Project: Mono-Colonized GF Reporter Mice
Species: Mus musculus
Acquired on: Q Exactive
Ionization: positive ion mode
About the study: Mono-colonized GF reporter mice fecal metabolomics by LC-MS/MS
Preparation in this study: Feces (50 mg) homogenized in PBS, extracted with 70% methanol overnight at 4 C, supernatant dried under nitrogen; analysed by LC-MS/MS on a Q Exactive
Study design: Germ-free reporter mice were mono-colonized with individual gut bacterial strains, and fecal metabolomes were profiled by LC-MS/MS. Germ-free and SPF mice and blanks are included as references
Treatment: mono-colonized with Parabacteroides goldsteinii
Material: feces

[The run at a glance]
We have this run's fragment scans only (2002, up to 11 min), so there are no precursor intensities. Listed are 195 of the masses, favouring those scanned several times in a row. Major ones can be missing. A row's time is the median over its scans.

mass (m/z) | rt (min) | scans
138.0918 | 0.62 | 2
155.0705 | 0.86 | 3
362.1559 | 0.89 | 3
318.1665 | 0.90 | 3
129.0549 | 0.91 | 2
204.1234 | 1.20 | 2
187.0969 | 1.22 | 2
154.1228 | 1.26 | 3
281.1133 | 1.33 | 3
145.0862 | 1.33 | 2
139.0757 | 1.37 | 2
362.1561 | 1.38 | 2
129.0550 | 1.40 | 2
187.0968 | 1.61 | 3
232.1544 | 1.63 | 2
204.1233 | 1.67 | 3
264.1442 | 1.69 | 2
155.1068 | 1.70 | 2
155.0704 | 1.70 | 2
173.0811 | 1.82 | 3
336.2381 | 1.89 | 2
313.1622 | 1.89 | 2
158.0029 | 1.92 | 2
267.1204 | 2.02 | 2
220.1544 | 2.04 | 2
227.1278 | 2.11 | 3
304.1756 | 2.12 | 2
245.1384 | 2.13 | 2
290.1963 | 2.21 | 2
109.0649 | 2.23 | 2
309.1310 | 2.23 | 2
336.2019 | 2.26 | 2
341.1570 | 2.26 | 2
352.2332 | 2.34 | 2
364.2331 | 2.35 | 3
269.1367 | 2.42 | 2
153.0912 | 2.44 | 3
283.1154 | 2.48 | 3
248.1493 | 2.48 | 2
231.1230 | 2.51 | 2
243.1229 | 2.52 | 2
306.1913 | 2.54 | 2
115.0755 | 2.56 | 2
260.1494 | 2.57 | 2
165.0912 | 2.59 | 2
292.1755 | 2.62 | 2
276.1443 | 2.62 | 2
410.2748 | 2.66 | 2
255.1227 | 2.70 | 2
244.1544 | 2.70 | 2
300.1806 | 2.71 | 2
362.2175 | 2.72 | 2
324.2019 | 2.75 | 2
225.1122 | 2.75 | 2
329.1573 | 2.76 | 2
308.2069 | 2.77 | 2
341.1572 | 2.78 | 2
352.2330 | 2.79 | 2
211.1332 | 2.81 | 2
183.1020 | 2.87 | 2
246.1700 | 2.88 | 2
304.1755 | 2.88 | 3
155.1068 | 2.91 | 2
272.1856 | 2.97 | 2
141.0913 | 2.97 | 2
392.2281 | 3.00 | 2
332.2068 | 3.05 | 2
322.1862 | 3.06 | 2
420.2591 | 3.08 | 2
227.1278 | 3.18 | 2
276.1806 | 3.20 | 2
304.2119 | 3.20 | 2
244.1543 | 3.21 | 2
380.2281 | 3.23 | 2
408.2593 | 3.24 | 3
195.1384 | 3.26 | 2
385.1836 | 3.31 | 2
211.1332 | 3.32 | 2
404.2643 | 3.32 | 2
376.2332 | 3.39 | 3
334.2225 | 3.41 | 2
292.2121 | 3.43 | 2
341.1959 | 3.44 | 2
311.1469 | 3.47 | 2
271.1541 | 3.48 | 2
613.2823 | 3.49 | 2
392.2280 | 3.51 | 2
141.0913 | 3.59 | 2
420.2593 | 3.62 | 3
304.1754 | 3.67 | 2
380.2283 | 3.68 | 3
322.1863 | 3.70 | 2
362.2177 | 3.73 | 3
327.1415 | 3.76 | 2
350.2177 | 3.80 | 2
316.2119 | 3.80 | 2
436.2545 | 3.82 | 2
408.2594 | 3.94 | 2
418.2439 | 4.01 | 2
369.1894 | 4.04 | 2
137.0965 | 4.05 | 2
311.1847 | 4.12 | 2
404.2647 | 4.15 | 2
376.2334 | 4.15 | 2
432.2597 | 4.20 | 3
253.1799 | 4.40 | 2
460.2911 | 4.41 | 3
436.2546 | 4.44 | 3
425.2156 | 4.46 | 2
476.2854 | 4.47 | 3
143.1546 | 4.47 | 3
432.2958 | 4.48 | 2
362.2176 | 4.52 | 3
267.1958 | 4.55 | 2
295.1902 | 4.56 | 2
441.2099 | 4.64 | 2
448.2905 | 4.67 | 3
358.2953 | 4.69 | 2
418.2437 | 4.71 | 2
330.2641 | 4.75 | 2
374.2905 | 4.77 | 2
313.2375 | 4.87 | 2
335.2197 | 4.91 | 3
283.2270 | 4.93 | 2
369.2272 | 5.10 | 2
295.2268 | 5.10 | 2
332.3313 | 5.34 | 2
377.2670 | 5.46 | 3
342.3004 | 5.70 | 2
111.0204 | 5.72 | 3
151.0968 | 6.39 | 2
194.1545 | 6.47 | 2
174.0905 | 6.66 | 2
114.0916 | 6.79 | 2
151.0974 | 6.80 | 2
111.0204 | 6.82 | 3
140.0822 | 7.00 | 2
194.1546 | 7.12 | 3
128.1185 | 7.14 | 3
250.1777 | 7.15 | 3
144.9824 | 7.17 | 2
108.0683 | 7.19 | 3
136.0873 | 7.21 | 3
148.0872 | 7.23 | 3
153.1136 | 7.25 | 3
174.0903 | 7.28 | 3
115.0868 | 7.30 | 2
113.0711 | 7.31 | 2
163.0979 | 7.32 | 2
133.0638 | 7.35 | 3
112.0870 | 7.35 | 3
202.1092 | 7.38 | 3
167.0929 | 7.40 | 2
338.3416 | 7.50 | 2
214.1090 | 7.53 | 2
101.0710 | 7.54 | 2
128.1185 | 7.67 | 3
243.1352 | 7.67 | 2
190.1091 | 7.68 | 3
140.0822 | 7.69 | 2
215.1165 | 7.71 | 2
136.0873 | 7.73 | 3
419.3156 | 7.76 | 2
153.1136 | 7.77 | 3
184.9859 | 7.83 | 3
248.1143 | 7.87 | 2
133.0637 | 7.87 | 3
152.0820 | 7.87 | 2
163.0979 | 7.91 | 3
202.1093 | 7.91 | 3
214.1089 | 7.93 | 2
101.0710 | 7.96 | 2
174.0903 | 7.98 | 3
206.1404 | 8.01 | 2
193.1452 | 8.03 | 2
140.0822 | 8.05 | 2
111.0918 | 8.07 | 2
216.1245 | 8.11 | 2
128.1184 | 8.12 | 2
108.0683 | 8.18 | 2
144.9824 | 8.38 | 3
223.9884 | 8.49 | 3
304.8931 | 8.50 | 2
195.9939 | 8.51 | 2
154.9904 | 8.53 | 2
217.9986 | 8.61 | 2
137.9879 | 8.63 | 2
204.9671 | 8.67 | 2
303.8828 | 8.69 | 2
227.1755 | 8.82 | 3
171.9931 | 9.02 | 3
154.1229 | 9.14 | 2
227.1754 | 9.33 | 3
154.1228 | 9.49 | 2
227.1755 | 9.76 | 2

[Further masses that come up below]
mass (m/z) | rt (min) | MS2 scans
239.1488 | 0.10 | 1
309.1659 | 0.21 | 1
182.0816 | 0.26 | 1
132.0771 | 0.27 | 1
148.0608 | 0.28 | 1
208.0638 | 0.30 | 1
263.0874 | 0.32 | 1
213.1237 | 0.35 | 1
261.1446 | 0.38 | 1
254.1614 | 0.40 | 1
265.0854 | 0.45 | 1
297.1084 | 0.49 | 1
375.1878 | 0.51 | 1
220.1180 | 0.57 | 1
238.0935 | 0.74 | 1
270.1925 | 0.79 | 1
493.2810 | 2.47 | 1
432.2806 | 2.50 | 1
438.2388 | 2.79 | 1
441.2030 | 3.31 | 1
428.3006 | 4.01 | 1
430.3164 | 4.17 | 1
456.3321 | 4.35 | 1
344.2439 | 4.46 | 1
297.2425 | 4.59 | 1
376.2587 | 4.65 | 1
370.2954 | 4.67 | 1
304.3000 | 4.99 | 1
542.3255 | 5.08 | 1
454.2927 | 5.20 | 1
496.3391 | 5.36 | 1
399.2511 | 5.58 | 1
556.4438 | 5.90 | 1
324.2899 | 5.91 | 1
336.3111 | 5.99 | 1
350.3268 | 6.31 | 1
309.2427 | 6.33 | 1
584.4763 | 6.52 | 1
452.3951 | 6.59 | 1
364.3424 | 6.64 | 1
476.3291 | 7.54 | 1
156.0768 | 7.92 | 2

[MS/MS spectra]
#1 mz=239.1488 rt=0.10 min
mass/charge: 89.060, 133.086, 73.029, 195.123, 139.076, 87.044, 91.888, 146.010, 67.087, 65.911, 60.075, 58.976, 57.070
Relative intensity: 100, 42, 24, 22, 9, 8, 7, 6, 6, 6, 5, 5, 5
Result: [M+H]+ of C10H22O6, probably pentaethylene glycol, OCCOCCOCCOCCOCCO. Confidence 0.85.
Structure candidates for C10H22O6 [M+H]+, most likely first: pentaethylene glycol, OCCOCCOCCOCCOCCO (0.85); something else (0.15)
Peaks: 195.123: C8H19O5+; 139.076: C8H11O2+; 133.086: C6H13O3+ (*CCOCCOCCO); 89.060: C4H9O2+ (*CCOCCO); 87.044: C4H7O2+; 73.029: C3H5O2+; 57.070: C4H9+

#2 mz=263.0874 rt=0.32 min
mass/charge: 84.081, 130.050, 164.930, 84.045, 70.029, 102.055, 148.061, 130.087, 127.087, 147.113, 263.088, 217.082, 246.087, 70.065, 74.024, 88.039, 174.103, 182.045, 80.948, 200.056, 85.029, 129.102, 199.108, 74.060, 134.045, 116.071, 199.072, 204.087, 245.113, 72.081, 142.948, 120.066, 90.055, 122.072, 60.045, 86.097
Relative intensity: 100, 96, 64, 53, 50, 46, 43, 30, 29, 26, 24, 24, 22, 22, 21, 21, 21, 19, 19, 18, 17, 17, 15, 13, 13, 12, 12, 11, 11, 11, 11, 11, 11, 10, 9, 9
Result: [M+H]+ of C9H14N2O7; a weak lead is Asp-Glu, NC(CC(=O)O)C(=O)NC(CCC(=O)O)C(=O)O or something close to it. Confidence 0.66.
Peaks: 263.088: C9H15N2O7+ precursor; 217.082: C8H13N2O5+; 204.087: C8H14NO5+; 200.056: C8H10NO5+; 199.072: C8H11N2O4+; 182.045: C8H8NO4+; 148.061: C5H10NO4+; 147.113: C6H15N2O2+; 134.045: C4H8NO4+; 130.087: C6H12NO2+; 130.050: C5H8NO3+; 129.102: C6H13N2O+; 127.087: C6H11N2O+; 120.066: C4H10NO3+; 116.071: C5H10NO2+; 102.055: C4H8NO2+; 90.055: C3H8NO2+; 88.039: C3H6NO2+; 86.097: C5H12N+; 85.029: C4H5O2+; 84.081: C5H10N+; 84.045: C4H6NO+; 74.060: C3H8NO+; 74.024: C2H4NO2+; 72.081: C4H10N+; 70.065: C4H8N+; 70.029: C3H4NO+; 60.045: C2H6NO+

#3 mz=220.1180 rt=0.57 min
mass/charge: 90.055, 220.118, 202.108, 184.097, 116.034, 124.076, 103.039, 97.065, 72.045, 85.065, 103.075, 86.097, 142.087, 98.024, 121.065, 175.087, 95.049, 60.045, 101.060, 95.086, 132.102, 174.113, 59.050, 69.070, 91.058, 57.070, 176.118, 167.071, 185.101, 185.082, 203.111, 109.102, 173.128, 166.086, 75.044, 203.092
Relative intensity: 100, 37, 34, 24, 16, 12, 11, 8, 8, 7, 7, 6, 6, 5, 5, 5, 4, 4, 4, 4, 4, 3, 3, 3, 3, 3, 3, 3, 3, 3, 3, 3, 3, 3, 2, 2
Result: Tentative: pantothenic acid (C9H17NO5, [M+H]+), CC(C)(CO)C(O)C(=O)NCCC(=O)O, or a close isomer.
Peaks: 220.118: C9H18NO5+ precursor; 202.108: C9H16NO4+; 184.097: C9H14NO3+; 174.113: C8H16NO3+; 166.086: C9H12NO2+; 142.087: C7H12NO2+; 124.076: C7H10NO+; 116.034: C4H6NO3+; 103.075: C5H11O2+; 98.024: C4H4NO2+; 95.049: C6H7O+; 90.055: C3H8NO2+; 86.097: C5H12N+; 85.065: C5H9O+; 72.045: C3H6NO+; 69.070: C5H9+; 59.050: C3H7O+; 57.070: C4H9+

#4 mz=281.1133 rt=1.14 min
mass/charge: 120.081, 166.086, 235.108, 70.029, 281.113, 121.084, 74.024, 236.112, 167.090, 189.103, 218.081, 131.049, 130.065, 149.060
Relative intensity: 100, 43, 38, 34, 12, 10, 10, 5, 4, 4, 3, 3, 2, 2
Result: Tentatively beta-aspartyl-phenylalanine, NC(CC(=O)NC(Cc1ccccc1)C(=O)O)C(=O)O (C13H16N2O5, [M+H]+). Confidence 0.62.
Structure candidates for C13H16N2O5 [M+H]+, most likely first: beta-aspartyl-phenylalanine, NC(CC(=O)NC(Cc1ccccc1)C(=O)O)C(=O)O (0.62); Asp-Phe, NC(CC(=O)O)C(=O)NC(Cc1ccccc1)C(=O)O (0.05); something else (0.33)
Peaks: 281.113: C13H17N2O5+ precursor; 235.108: C12H15N2O3+; 189.103: C11H13N2O+; 166.086: C9H12NO2+; 120.081: C8H10N+; 74.024: C2H4NO2+; 70.029: C3H4NO+

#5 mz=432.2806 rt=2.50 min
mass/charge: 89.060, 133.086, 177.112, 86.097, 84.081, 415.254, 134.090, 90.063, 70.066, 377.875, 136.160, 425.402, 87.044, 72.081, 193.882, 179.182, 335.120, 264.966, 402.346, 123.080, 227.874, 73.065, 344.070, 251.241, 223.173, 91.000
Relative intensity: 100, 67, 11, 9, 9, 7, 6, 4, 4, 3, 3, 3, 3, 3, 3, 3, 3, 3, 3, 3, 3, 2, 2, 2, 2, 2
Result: [M+NH4]+ of C18H38O10, probably Nonaethylene glycol, OCCOCCOCCOCCOCCOCCOCCOCCOCCO. Confidence 0.84.
Structure candidates for C18H38O10 [M+NH4]+, most likely first: Nonaethylene glycol, OCCOCCOCCOCCOCCOCCOCCOCCOCCO (0.84); something else (0.16)
Peaks: 415.254: C18H39O10+; 177.112: C8H17O4+ (*CCOCCOCCOCCO); 133.086: C6H13O3+ (*CCOCCOCCO); 89.060: C4H9O2+ (*CCOCCO)

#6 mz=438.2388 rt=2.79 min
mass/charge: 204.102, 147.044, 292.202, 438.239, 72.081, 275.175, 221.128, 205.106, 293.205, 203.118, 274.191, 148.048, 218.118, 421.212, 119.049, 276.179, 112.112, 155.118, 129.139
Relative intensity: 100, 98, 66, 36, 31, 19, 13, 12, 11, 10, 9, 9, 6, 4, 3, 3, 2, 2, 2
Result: [M+H]+, C25H31N3O4, C(CCCNC(=O)C=Cc1ccc(O)cc1)NCCCNC(=O)C=Cc1ccc(O)cc1, Dicoumaroyl Spermidine [level 2] Regioisomers cannot be ruled out by MS2.
Peaks: 438.239: C25H32N3O4+ precursor; 421.212: C25H29N2O4+; 292.202: C16H26N3O2+; 275.175: C16H23N2O2+; 274.191: C16H24N3O+; 221.128: C12H17N2O2+ (*NCCCNC(=O)C=Cc1ccc(O)cc1); 204.102: C12H14NO2+ (*CCCNC(=O)C=Cc1ccc(O)cc1); 203.118: C12H15N2O+; 147.044: C9H7O2+ coumaroyl acylium; 129.139: C7H17N2+; 119.049: C8H7O+ (*C=Cc1ccc(O)cc1); 72.081: C4H10N+

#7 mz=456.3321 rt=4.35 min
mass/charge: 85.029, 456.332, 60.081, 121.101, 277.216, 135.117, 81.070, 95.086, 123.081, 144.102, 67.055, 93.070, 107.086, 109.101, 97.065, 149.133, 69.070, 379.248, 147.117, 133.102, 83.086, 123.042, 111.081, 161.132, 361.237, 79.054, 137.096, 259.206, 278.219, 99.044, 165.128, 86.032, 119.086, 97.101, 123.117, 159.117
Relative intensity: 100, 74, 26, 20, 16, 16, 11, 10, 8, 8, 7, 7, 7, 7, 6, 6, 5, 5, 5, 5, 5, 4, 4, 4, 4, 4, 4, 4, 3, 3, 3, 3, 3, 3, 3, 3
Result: Level 3: CAR 18:2;O2 | C25H45NO6 | [M+H]+. Only the carbons, unsaturation and extra oxygens of the chain are known.
Peaks: 456.332: C25H46NO6+ precursor; 379.248: C22H35O5+; 361.237: C22H33O4+; 277.216: C18H29O2+; 161.132: C12H17+; 149.133: C11H17+; 147.117: C11H15+; 144.102: C7H14NO2+; 135.117: C10H15+; 133.102: C10H13+; 111.081: C7H11O+; 109.101: C8H13+; 107.086: C8H11+; 97.065: C6H9O+; 95.086: C7H11+; 93.070: C7H9+; 85.029: C4H5O2+; 83.086: C6H11+; 81.070: C6H9+; 69.070: C5H9+; 67.055: C5H7+; 60.081: C3H10N+

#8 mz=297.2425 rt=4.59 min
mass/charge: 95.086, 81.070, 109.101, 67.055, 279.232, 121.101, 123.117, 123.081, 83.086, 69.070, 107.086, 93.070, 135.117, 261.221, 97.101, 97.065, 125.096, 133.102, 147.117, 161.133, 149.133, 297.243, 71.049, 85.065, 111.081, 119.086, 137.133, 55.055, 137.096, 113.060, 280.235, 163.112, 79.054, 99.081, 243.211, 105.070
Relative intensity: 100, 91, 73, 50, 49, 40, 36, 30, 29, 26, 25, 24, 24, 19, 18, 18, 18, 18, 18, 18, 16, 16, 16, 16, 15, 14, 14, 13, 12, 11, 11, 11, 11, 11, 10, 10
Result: Tentatively the lipid FA 18:1;O2 (C18H34O4, [M+H-H2O]+). Confidence 0.55.
Peaks: 297.243: C18H33O3+ precursor; 279.232: C18H31O2+; 261.221: C18H29O+; 243.211: C18H27+; 163.112: C11H15O+; 161.133: C12H17+; 149.133: C11H17+; 147.117: C11H15+; 137.133: C10H17+; 135.117: C10H15+; 133.102: C10H13+; 125.096: C8H13O+; 123.117: C9H15+; 119.086: C9H11+; 113.060: C6H9O2+; 111.081: C7H11O+; 109.101: C8H13+; 107.086: C8H11+; 105.070: C8H9+; 99.081: C6H11O+; 97.101: C7H13+; 97.065: C6H9O+; 95.086: C7H11+; 93.070: C7H9+; 85.065: C5H9O+; 83.086: C6H11+; 81.070: C6H9+; 79.054: C6H7+; 71.049: C4H7O+; 69.070: C5H9+; 67.055: C5H7+; 55.055: C4H7+

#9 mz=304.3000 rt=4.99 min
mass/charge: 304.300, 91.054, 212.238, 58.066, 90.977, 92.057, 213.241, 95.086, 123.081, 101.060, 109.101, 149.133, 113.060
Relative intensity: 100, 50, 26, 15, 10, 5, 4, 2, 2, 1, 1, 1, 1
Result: [M]+ of C21H38N: Benzododecinium, CCCCCCCCCCCC[N+](C)(C)Cc1ccccc1, or an isomer much like it. Confidence 0.93.
Peaks: 304.300: C21H38N+ precursor; 212.238: C14H30N+; 95.086: C7H11+; 91.054: C7H7+; 58.066: C3H8N+

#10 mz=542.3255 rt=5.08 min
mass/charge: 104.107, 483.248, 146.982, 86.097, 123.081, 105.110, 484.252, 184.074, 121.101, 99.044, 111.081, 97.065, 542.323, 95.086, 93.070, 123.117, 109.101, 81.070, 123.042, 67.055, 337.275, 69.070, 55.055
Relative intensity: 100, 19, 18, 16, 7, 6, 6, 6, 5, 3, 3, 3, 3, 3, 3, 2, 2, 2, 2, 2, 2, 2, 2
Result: Tentatively the lipid LPC 20:5 (C28H48NO7P, [M+H]+). A better scan would help confirm this. Confidence 0.69.
Peaks: 542.323: C28H49NO7P+ precursor; 184.074: C5H15NO4P+; 104.107: C5H14NO+; 86.097: C5H12N+

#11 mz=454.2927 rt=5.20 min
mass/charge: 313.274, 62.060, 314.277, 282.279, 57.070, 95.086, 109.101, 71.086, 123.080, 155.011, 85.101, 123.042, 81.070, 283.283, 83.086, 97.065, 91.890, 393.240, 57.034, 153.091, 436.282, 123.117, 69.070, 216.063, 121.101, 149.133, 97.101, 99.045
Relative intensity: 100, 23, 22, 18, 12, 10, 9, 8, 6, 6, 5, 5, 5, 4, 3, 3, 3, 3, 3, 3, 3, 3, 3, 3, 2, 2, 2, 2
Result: Fragments are those of a lysophosphatidylethanolamine. Mass fits LPE 16:0, C21H44NO7P, as [M+H]+. The spectrum gives chain length, not branching or attachment site.
Peaks: 313.274: C19H37O3+; 282.279: C18H36NO+; 155.011: C3H8O5P+; 109.101: C8H13+; 95.086: C7H11+; 85.101: C6H13+; 81.070: C6H9+; 71.086: C5H11+; 62.060: C2H8NO+; 57.070: C4H9+

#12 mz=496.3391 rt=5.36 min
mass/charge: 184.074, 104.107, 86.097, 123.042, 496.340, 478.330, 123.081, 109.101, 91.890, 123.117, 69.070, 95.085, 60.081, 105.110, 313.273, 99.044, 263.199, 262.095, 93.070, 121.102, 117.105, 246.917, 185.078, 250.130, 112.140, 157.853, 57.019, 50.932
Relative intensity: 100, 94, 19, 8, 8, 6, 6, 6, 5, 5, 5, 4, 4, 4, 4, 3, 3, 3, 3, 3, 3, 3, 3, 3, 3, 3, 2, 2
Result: Lipid: LPC 16:0 (C24H50NO7P, [M+H]+). Branching and the place of the chain on the backbone are not determined.
Peaks: 496.340: C24H51NO7P+ precursor; 478.330: C24H49NO6P+; 184.074: C5H15NO4P+; 123.117: C9H15+; 109.101: C8H13+; 104.107: C5H14NO+; 86.097: C5H12N+; 69.070: C5H9+

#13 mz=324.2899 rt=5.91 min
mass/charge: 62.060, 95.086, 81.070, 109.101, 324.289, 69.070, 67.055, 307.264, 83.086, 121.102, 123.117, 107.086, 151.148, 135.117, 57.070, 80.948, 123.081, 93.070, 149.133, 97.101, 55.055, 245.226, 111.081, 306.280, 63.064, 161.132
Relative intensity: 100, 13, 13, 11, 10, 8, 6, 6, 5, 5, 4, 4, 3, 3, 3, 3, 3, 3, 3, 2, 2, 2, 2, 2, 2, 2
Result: [M+H]+ of NAE 18:2, C20H37NO2. Confidence 0.97.
Peaks: 324.289: C20H38NO2+ precursor; 307.264: C20H35O2+; 123.117: C9H15+; 109.101: C8H13+; 107.086: C8H11+; 95.086: C7H11+; 83.086: C6H11+; 81.070: C6H9+; 69.070: C5H9+; 67.055: C5H7+; 62.060: C2H8NO+

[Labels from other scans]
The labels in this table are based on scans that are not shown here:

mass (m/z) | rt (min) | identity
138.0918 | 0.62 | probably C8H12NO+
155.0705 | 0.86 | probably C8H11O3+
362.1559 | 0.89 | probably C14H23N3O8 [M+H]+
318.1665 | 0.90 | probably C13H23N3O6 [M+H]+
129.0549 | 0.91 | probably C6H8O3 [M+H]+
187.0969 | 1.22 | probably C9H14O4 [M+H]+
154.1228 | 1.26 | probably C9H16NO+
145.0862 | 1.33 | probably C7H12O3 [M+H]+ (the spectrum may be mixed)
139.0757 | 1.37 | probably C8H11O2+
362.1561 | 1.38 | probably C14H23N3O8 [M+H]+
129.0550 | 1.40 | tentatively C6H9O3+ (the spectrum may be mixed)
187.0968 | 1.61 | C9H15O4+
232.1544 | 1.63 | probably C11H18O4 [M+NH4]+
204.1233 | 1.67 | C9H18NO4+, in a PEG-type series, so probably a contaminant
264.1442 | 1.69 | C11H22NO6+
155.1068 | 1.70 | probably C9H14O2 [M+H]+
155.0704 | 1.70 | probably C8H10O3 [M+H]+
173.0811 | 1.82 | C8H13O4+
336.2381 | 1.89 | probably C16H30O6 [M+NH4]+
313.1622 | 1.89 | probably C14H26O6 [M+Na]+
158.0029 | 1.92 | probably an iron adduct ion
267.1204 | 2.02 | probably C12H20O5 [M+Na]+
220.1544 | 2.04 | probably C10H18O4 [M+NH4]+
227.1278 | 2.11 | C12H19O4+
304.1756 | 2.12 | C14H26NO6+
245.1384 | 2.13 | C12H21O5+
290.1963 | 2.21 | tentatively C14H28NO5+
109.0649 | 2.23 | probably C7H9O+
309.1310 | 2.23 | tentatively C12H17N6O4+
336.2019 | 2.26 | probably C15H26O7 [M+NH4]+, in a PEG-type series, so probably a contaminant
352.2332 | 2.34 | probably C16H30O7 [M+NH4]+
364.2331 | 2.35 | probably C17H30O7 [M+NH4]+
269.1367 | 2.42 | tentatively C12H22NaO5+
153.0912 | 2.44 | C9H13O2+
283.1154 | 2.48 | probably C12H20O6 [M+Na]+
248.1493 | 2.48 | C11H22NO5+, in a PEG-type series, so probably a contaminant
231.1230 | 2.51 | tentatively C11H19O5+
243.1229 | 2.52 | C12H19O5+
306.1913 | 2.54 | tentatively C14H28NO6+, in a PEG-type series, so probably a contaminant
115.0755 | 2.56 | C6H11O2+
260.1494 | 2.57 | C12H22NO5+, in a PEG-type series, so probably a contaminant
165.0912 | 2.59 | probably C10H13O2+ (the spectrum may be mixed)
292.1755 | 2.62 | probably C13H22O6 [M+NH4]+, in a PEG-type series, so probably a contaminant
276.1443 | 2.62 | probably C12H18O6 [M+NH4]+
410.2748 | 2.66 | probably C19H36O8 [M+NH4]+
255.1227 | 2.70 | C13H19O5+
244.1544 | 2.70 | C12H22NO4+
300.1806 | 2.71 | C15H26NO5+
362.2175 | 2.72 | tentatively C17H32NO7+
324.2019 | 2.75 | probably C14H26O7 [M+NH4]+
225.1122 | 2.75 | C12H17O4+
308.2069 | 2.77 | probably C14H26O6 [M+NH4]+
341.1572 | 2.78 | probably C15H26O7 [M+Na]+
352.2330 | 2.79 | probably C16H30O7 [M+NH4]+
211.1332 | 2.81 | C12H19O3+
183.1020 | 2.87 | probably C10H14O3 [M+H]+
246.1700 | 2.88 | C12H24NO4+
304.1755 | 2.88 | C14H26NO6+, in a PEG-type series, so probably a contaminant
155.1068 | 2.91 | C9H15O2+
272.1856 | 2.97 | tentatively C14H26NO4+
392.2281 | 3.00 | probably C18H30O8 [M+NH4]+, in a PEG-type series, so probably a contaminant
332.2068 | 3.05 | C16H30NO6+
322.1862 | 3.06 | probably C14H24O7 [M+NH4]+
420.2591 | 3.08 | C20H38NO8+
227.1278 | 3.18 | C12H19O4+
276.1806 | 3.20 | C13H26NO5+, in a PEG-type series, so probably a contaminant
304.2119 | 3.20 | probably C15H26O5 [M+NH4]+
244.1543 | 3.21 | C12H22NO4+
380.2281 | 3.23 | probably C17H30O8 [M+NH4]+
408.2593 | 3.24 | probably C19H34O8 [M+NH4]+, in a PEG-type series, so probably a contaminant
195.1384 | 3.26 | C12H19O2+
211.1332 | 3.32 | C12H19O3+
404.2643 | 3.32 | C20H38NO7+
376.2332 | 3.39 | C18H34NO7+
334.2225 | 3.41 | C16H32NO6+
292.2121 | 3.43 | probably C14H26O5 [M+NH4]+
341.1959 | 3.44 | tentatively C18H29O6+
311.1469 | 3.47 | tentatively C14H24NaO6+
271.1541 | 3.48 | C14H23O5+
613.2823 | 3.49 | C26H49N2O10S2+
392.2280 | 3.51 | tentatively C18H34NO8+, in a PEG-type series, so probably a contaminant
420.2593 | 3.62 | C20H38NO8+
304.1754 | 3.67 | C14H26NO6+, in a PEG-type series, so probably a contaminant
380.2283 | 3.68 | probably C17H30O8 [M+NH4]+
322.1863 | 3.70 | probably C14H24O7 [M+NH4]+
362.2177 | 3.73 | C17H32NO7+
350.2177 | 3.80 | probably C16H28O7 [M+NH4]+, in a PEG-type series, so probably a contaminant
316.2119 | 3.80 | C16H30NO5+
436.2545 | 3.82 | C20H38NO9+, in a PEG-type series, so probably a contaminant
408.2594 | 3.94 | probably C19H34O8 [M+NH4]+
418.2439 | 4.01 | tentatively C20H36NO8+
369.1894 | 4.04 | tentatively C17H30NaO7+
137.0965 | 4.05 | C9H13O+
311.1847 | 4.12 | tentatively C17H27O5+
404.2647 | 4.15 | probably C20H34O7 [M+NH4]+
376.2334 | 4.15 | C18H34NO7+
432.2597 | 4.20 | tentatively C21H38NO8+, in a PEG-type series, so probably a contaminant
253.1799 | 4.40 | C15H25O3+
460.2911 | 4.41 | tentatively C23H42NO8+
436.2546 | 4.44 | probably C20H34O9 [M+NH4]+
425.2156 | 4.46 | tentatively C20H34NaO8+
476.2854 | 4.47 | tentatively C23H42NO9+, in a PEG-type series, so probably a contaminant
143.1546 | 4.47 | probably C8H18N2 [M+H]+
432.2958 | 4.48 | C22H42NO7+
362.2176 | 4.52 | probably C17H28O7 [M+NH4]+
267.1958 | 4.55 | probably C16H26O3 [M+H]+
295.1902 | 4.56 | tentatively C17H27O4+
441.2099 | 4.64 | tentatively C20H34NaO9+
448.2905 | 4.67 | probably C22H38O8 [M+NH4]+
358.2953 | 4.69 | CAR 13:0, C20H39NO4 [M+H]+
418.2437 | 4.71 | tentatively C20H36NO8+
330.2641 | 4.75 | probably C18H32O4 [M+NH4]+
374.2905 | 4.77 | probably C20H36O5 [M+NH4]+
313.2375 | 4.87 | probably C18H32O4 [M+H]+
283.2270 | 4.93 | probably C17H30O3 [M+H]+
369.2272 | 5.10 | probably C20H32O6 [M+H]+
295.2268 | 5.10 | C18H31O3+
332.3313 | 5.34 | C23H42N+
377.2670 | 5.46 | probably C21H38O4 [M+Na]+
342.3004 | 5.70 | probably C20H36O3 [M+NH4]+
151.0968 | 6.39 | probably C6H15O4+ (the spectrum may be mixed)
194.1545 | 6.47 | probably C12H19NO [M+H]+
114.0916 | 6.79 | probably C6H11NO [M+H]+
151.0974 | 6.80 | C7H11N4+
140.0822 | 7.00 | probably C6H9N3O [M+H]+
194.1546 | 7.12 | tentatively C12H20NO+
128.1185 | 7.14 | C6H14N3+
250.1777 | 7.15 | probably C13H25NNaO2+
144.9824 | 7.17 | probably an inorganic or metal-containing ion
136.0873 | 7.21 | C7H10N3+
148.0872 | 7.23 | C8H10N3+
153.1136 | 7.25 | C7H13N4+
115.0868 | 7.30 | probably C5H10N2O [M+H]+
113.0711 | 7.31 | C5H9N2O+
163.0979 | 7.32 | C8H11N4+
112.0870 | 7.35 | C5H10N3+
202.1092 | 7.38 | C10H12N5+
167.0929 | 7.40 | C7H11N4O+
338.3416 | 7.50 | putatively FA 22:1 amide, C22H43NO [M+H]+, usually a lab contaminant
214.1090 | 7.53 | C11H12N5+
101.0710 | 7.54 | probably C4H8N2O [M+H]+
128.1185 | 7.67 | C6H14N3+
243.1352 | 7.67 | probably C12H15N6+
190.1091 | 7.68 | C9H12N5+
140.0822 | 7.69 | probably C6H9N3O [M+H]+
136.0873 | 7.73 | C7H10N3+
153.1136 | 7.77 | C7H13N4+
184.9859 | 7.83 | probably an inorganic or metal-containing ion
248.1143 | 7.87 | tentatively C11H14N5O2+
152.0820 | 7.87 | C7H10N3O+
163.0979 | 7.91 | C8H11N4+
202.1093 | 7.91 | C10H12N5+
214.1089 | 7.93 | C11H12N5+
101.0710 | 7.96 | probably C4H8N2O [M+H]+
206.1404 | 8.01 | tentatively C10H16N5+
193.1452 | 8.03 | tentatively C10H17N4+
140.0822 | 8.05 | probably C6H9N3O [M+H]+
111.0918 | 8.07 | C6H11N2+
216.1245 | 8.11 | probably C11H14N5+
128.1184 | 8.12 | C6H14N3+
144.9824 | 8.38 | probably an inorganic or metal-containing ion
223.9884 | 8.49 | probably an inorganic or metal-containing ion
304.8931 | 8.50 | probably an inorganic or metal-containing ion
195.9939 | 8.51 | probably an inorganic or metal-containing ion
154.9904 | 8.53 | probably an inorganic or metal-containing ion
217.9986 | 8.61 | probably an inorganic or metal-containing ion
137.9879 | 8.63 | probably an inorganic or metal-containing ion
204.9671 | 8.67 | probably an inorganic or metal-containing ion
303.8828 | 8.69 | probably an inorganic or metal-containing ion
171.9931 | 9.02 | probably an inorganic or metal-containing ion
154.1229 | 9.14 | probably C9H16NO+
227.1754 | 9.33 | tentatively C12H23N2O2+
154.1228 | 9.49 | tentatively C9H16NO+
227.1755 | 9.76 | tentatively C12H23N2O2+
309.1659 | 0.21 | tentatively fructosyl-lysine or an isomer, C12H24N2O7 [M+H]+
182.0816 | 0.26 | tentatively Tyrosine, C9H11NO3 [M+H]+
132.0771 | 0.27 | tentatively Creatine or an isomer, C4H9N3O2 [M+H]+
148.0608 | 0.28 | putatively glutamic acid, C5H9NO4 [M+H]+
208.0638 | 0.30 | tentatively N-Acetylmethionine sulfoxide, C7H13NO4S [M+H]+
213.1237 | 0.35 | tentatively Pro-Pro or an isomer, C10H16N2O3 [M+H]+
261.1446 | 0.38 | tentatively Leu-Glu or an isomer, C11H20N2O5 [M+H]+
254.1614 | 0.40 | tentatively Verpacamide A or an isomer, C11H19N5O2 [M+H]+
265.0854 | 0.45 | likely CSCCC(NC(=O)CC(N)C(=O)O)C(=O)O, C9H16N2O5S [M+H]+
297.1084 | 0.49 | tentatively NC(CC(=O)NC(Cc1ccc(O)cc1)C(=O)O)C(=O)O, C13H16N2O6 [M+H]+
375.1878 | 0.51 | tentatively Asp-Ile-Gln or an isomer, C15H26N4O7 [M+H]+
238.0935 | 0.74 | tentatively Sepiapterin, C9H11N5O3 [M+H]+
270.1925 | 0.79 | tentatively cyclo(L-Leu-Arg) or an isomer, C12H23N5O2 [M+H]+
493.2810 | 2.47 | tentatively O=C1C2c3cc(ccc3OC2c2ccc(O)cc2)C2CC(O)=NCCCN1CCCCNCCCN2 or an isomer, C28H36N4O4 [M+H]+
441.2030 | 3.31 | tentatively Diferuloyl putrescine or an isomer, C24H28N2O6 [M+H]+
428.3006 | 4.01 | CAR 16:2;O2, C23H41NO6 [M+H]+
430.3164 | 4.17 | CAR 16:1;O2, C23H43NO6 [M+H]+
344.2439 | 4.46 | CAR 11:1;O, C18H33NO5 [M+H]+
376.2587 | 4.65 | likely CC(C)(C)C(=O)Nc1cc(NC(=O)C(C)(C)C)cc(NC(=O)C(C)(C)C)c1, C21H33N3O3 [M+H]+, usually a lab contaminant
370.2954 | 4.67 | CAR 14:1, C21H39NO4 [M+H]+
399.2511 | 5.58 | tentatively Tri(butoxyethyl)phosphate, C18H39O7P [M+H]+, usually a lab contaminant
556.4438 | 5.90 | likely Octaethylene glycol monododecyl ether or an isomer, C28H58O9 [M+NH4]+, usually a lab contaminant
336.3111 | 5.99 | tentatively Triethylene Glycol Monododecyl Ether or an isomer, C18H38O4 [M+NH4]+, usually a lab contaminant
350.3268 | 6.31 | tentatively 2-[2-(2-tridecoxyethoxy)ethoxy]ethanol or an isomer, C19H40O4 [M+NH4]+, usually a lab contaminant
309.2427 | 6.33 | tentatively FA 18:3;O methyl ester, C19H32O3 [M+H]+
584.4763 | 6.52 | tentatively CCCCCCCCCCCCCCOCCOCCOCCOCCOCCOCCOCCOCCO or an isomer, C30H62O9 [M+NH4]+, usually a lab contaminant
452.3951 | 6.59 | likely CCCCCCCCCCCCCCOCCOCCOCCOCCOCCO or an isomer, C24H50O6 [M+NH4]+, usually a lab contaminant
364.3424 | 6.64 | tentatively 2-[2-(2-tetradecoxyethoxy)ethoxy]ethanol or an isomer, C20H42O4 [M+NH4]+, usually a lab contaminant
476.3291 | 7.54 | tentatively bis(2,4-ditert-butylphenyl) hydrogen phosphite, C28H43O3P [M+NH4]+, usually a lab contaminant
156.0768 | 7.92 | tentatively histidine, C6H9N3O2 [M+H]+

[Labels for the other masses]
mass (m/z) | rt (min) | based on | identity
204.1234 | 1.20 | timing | probably [M+NH4]+ of the molecule that gives 187.0969 (C9H14O4)
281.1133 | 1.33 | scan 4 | tentatively beta-aspartyl-phenylalanine, C13H16N2O5 [M+H]+
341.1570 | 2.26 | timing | probably [M+Na]+ of the molecule that gives 336.2019 (C15H26O7), in a PEG-type series, so probably a contaminant
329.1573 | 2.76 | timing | probably [M+Na]+ of the molecule that gives 324.2019 (C14H26O7)
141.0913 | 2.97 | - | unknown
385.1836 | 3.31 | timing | probably [M+Na]+ of the molecule that gives 380.2281 (C17H30O8)
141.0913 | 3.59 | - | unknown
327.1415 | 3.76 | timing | probably [M+Na]+ of the molecule that gives 322.1863 (C14H24O7)
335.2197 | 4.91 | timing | probably [M+Na]+ of the molecule that gives 313.2375 (C18H32O4)
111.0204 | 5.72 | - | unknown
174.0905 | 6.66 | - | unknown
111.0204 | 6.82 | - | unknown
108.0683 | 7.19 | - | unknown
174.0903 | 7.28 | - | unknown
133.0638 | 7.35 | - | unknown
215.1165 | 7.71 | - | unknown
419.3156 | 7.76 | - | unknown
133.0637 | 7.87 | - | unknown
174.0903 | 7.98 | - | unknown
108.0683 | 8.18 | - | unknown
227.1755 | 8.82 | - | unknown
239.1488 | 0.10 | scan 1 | likely pentaethylene glycol, C10H22O6 [M+H]+, usually a lab contaminant
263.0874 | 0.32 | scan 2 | tentatively Asp-Glu or an isomer, C9H14N2O7 [M+H]+
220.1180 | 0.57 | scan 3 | tentatively pantothenic acid or an isomer, C9H17NO5 [M+H]+
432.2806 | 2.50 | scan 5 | likely Nonaethylene glycol, C18H38O10 [M+NH4]+, usually a lab contaminant
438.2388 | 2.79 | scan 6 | putatively Dicoumaroyl Spermidine, C25H31N3O4 [M+H]+
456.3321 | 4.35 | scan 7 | CAR 18:2;O2, C25H45NO6 [M+H]+
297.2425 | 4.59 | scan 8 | tentatively FA 18:1;O2, C18H34O4 [M+H-H2O]+
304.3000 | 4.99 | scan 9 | Benzododecinium or an isomer, C21H38N [M]+, usually a lab contaminant
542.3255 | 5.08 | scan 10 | tentatively LPC 20:5, C28H48NO7P [M+H]+
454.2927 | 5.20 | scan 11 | LPE 16:0, C21H44NO7P [M+H]+
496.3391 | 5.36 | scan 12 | LPC 16:0, C24H50NO7P [M+H]+
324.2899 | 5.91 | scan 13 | NAE 18:2, C20H37NO2 [M+H]+

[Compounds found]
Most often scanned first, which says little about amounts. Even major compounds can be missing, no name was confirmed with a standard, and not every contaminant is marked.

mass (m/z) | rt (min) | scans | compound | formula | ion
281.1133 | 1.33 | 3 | tentatively beta-aspartyl-phenylalanine | C13H16N2O5 | [M+H]+
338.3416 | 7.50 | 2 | putatively FA 22:1 amide, usually a lab contaminant | C22H43NO | [M+H]+
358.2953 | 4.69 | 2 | CAR 13:0 | C20H39NO4 | [M+H]+
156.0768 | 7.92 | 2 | tentatively histidine | C6H9N3O2 | [M+H]+
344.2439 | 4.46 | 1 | CAR 11:1;O | C18H33NO5 | [M+H]+
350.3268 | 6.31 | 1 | tentatively 2-[2-(2-tridecoxyethoxy)ethoxy]ethanol or an isomer, usually a lab contaminant | C19H40O4 | [M+NH4]+
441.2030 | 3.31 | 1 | tentatively Diferuloyl putrescine or an isomer | C24H28N2O6 | [M+H]+
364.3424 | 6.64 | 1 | tentatively 2-[2-(2-tetradecoxyethoxy)ethoxy]ethanol or an isomer, usually a lab contaminant | C20H42O4 | [M+NH4]+
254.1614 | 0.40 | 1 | tentatively Verpacamide A or an isomer | C11H19N5O2 | [M+H]+
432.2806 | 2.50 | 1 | likely Nonaethylene glycol, usually a lab contaminant | C18H38O10 | [M+NH4]+
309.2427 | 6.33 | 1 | tentatively FA 18:3;O methyl ester | C19H32O3 | [M+H]+
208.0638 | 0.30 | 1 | tentatively N-Acetylmethionine sulfoxide | C7H13NO4S | [M+H]+
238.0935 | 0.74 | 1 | tentatively Sepiapterin | C9H11N5O3 | [M+H]+
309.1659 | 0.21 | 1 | tentatively fructosyl-lysine or an isomer | C12H24N2O7 | [M+H]+
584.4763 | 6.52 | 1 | tentatively CCCCCCCCCCCCCCOCCOCCOCCOCCOCCOCCOCCOCCO or an isomer, usually a lab contaminant | C30H62O9 | [M+NH4]+
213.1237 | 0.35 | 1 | tentatively Pro-Pro or an isomer | C10H16N2O3 | [M+H]+
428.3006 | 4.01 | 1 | CAR 16:2;O2 | C23H41NO6 | [M+H]+
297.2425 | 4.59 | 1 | tentatively FA 18:1;O2 | C18H34O4 | [M+H-H2O]+
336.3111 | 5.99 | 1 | tentatively Triethylene Glycol Monododecyl Ether or an isomer, usually a lab contaminant | C18H38O4 | [M+NH4]+
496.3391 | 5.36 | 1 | LPC 16:0 | C24H50NO7P | [M+H]+
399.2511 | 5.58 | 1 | tentatively Tri(butoxyethyl)phosphate, usually a lab contaminant | C18H39O7P | [M+H]+
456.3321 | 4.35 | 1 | CAR 18:2;O2 | C25H45NO6 | [M+H]+
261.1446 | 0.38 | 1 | tentatively Leu-Glu or an isomer | C11H20N2O5 | [M+H]+
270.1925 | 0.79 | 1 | tentatively cyclo(L-Leu-Arg) or an isomer | C12H23N5O2 | [M+H]+
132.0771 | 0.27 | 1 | tentatively Creatine or an isomer | C4H9N3O2 | [M+H]+
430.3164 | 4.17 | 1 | CAR 16:1;O2 | C23H43NO6 | [M+H]+
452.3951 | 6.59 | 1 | likely CCCCCCCCCCCCCCOCCOCCOCCOCCOCCO or an isomer, usually a lab contaminant | C24H50O6 | [M+NH4]+
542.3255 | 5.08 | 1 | tentatively LPC 20:5 | C28H48NO7P | [M+H]+
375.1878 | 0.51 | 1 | tentatively Asp-Ile-Gln or an isomer | C15H26N4O7 | [M+H]+
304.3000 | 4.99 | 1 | Benzododecinium or an isomer, usually a lab contaminant | C21H38N | [M]+
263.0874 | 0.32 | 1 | tentatively Asp-Glu or an isomer | C9H14N2O7 | [M+H]+
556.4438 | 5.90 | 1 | likely Octaethylene glycol monododecyl ether or an isomer, usually a lab contaminant | C28H58O9 | [M+NH4]+
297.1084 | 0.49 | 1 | tentatively NC(CC(=O)NC(Cc1ccc(O)cc1)C(=O)O)C(=O)O | C13H16N2O6 | [M+H]+
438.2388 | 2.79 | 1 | putatively Dicoumaroyl Spermidine | C25H31N3O4 | [M+H]+
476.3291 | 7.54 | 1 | tentatively bis(2,4-ditert-butylphenyl) hydrogen phosphite, usually a lab contaminant | C28H43O3P | [M+NH4]+
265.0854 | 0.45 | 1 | likely CSCCC(NC(=O)CC(N)C(=O)O)C(=O)O | C9H16N2O5S | [M+H]+
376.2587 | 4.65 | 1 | likely CC(C)(C)C(=O)Nc1cc(NC(=O)C(C)(C)C)cc(NC(=O)C(C)(C)C)c1, usually a lab contaminant | C21H33N3O3 | [M+H]+
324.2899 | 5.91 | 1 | NAE 18:2 | C20H37NO2 | [M+H]+
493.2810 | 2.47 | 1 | tentatively O=C1C2c3cc(ccc3OC2c2ccc(O)cc2)C2CC(O)=NCCCN1CCCCNCCCN2 or an isomer | C28H36N4O4 | [M+H]+
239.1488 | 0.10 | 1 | likely pentaethylene glycol, usually a lab contaminant | C10H22O6 | [M+H]+
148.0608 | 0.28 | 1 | putatively glutamic acid | C5H9NO4 | [M+H]+
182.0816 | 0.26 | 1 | tentatively Tyrosine | C9H11NO3 | [M+H]+
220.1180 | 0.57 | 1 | tentatively pantothenic acid or an isomer | C9H17NO5 | [M+H]+
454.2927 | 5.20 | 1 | LPE 16:0 | C21H44NO7P | [M+H]+
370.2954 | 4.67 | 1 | CAR 14:1 | C21H39NO4 | [M+H]+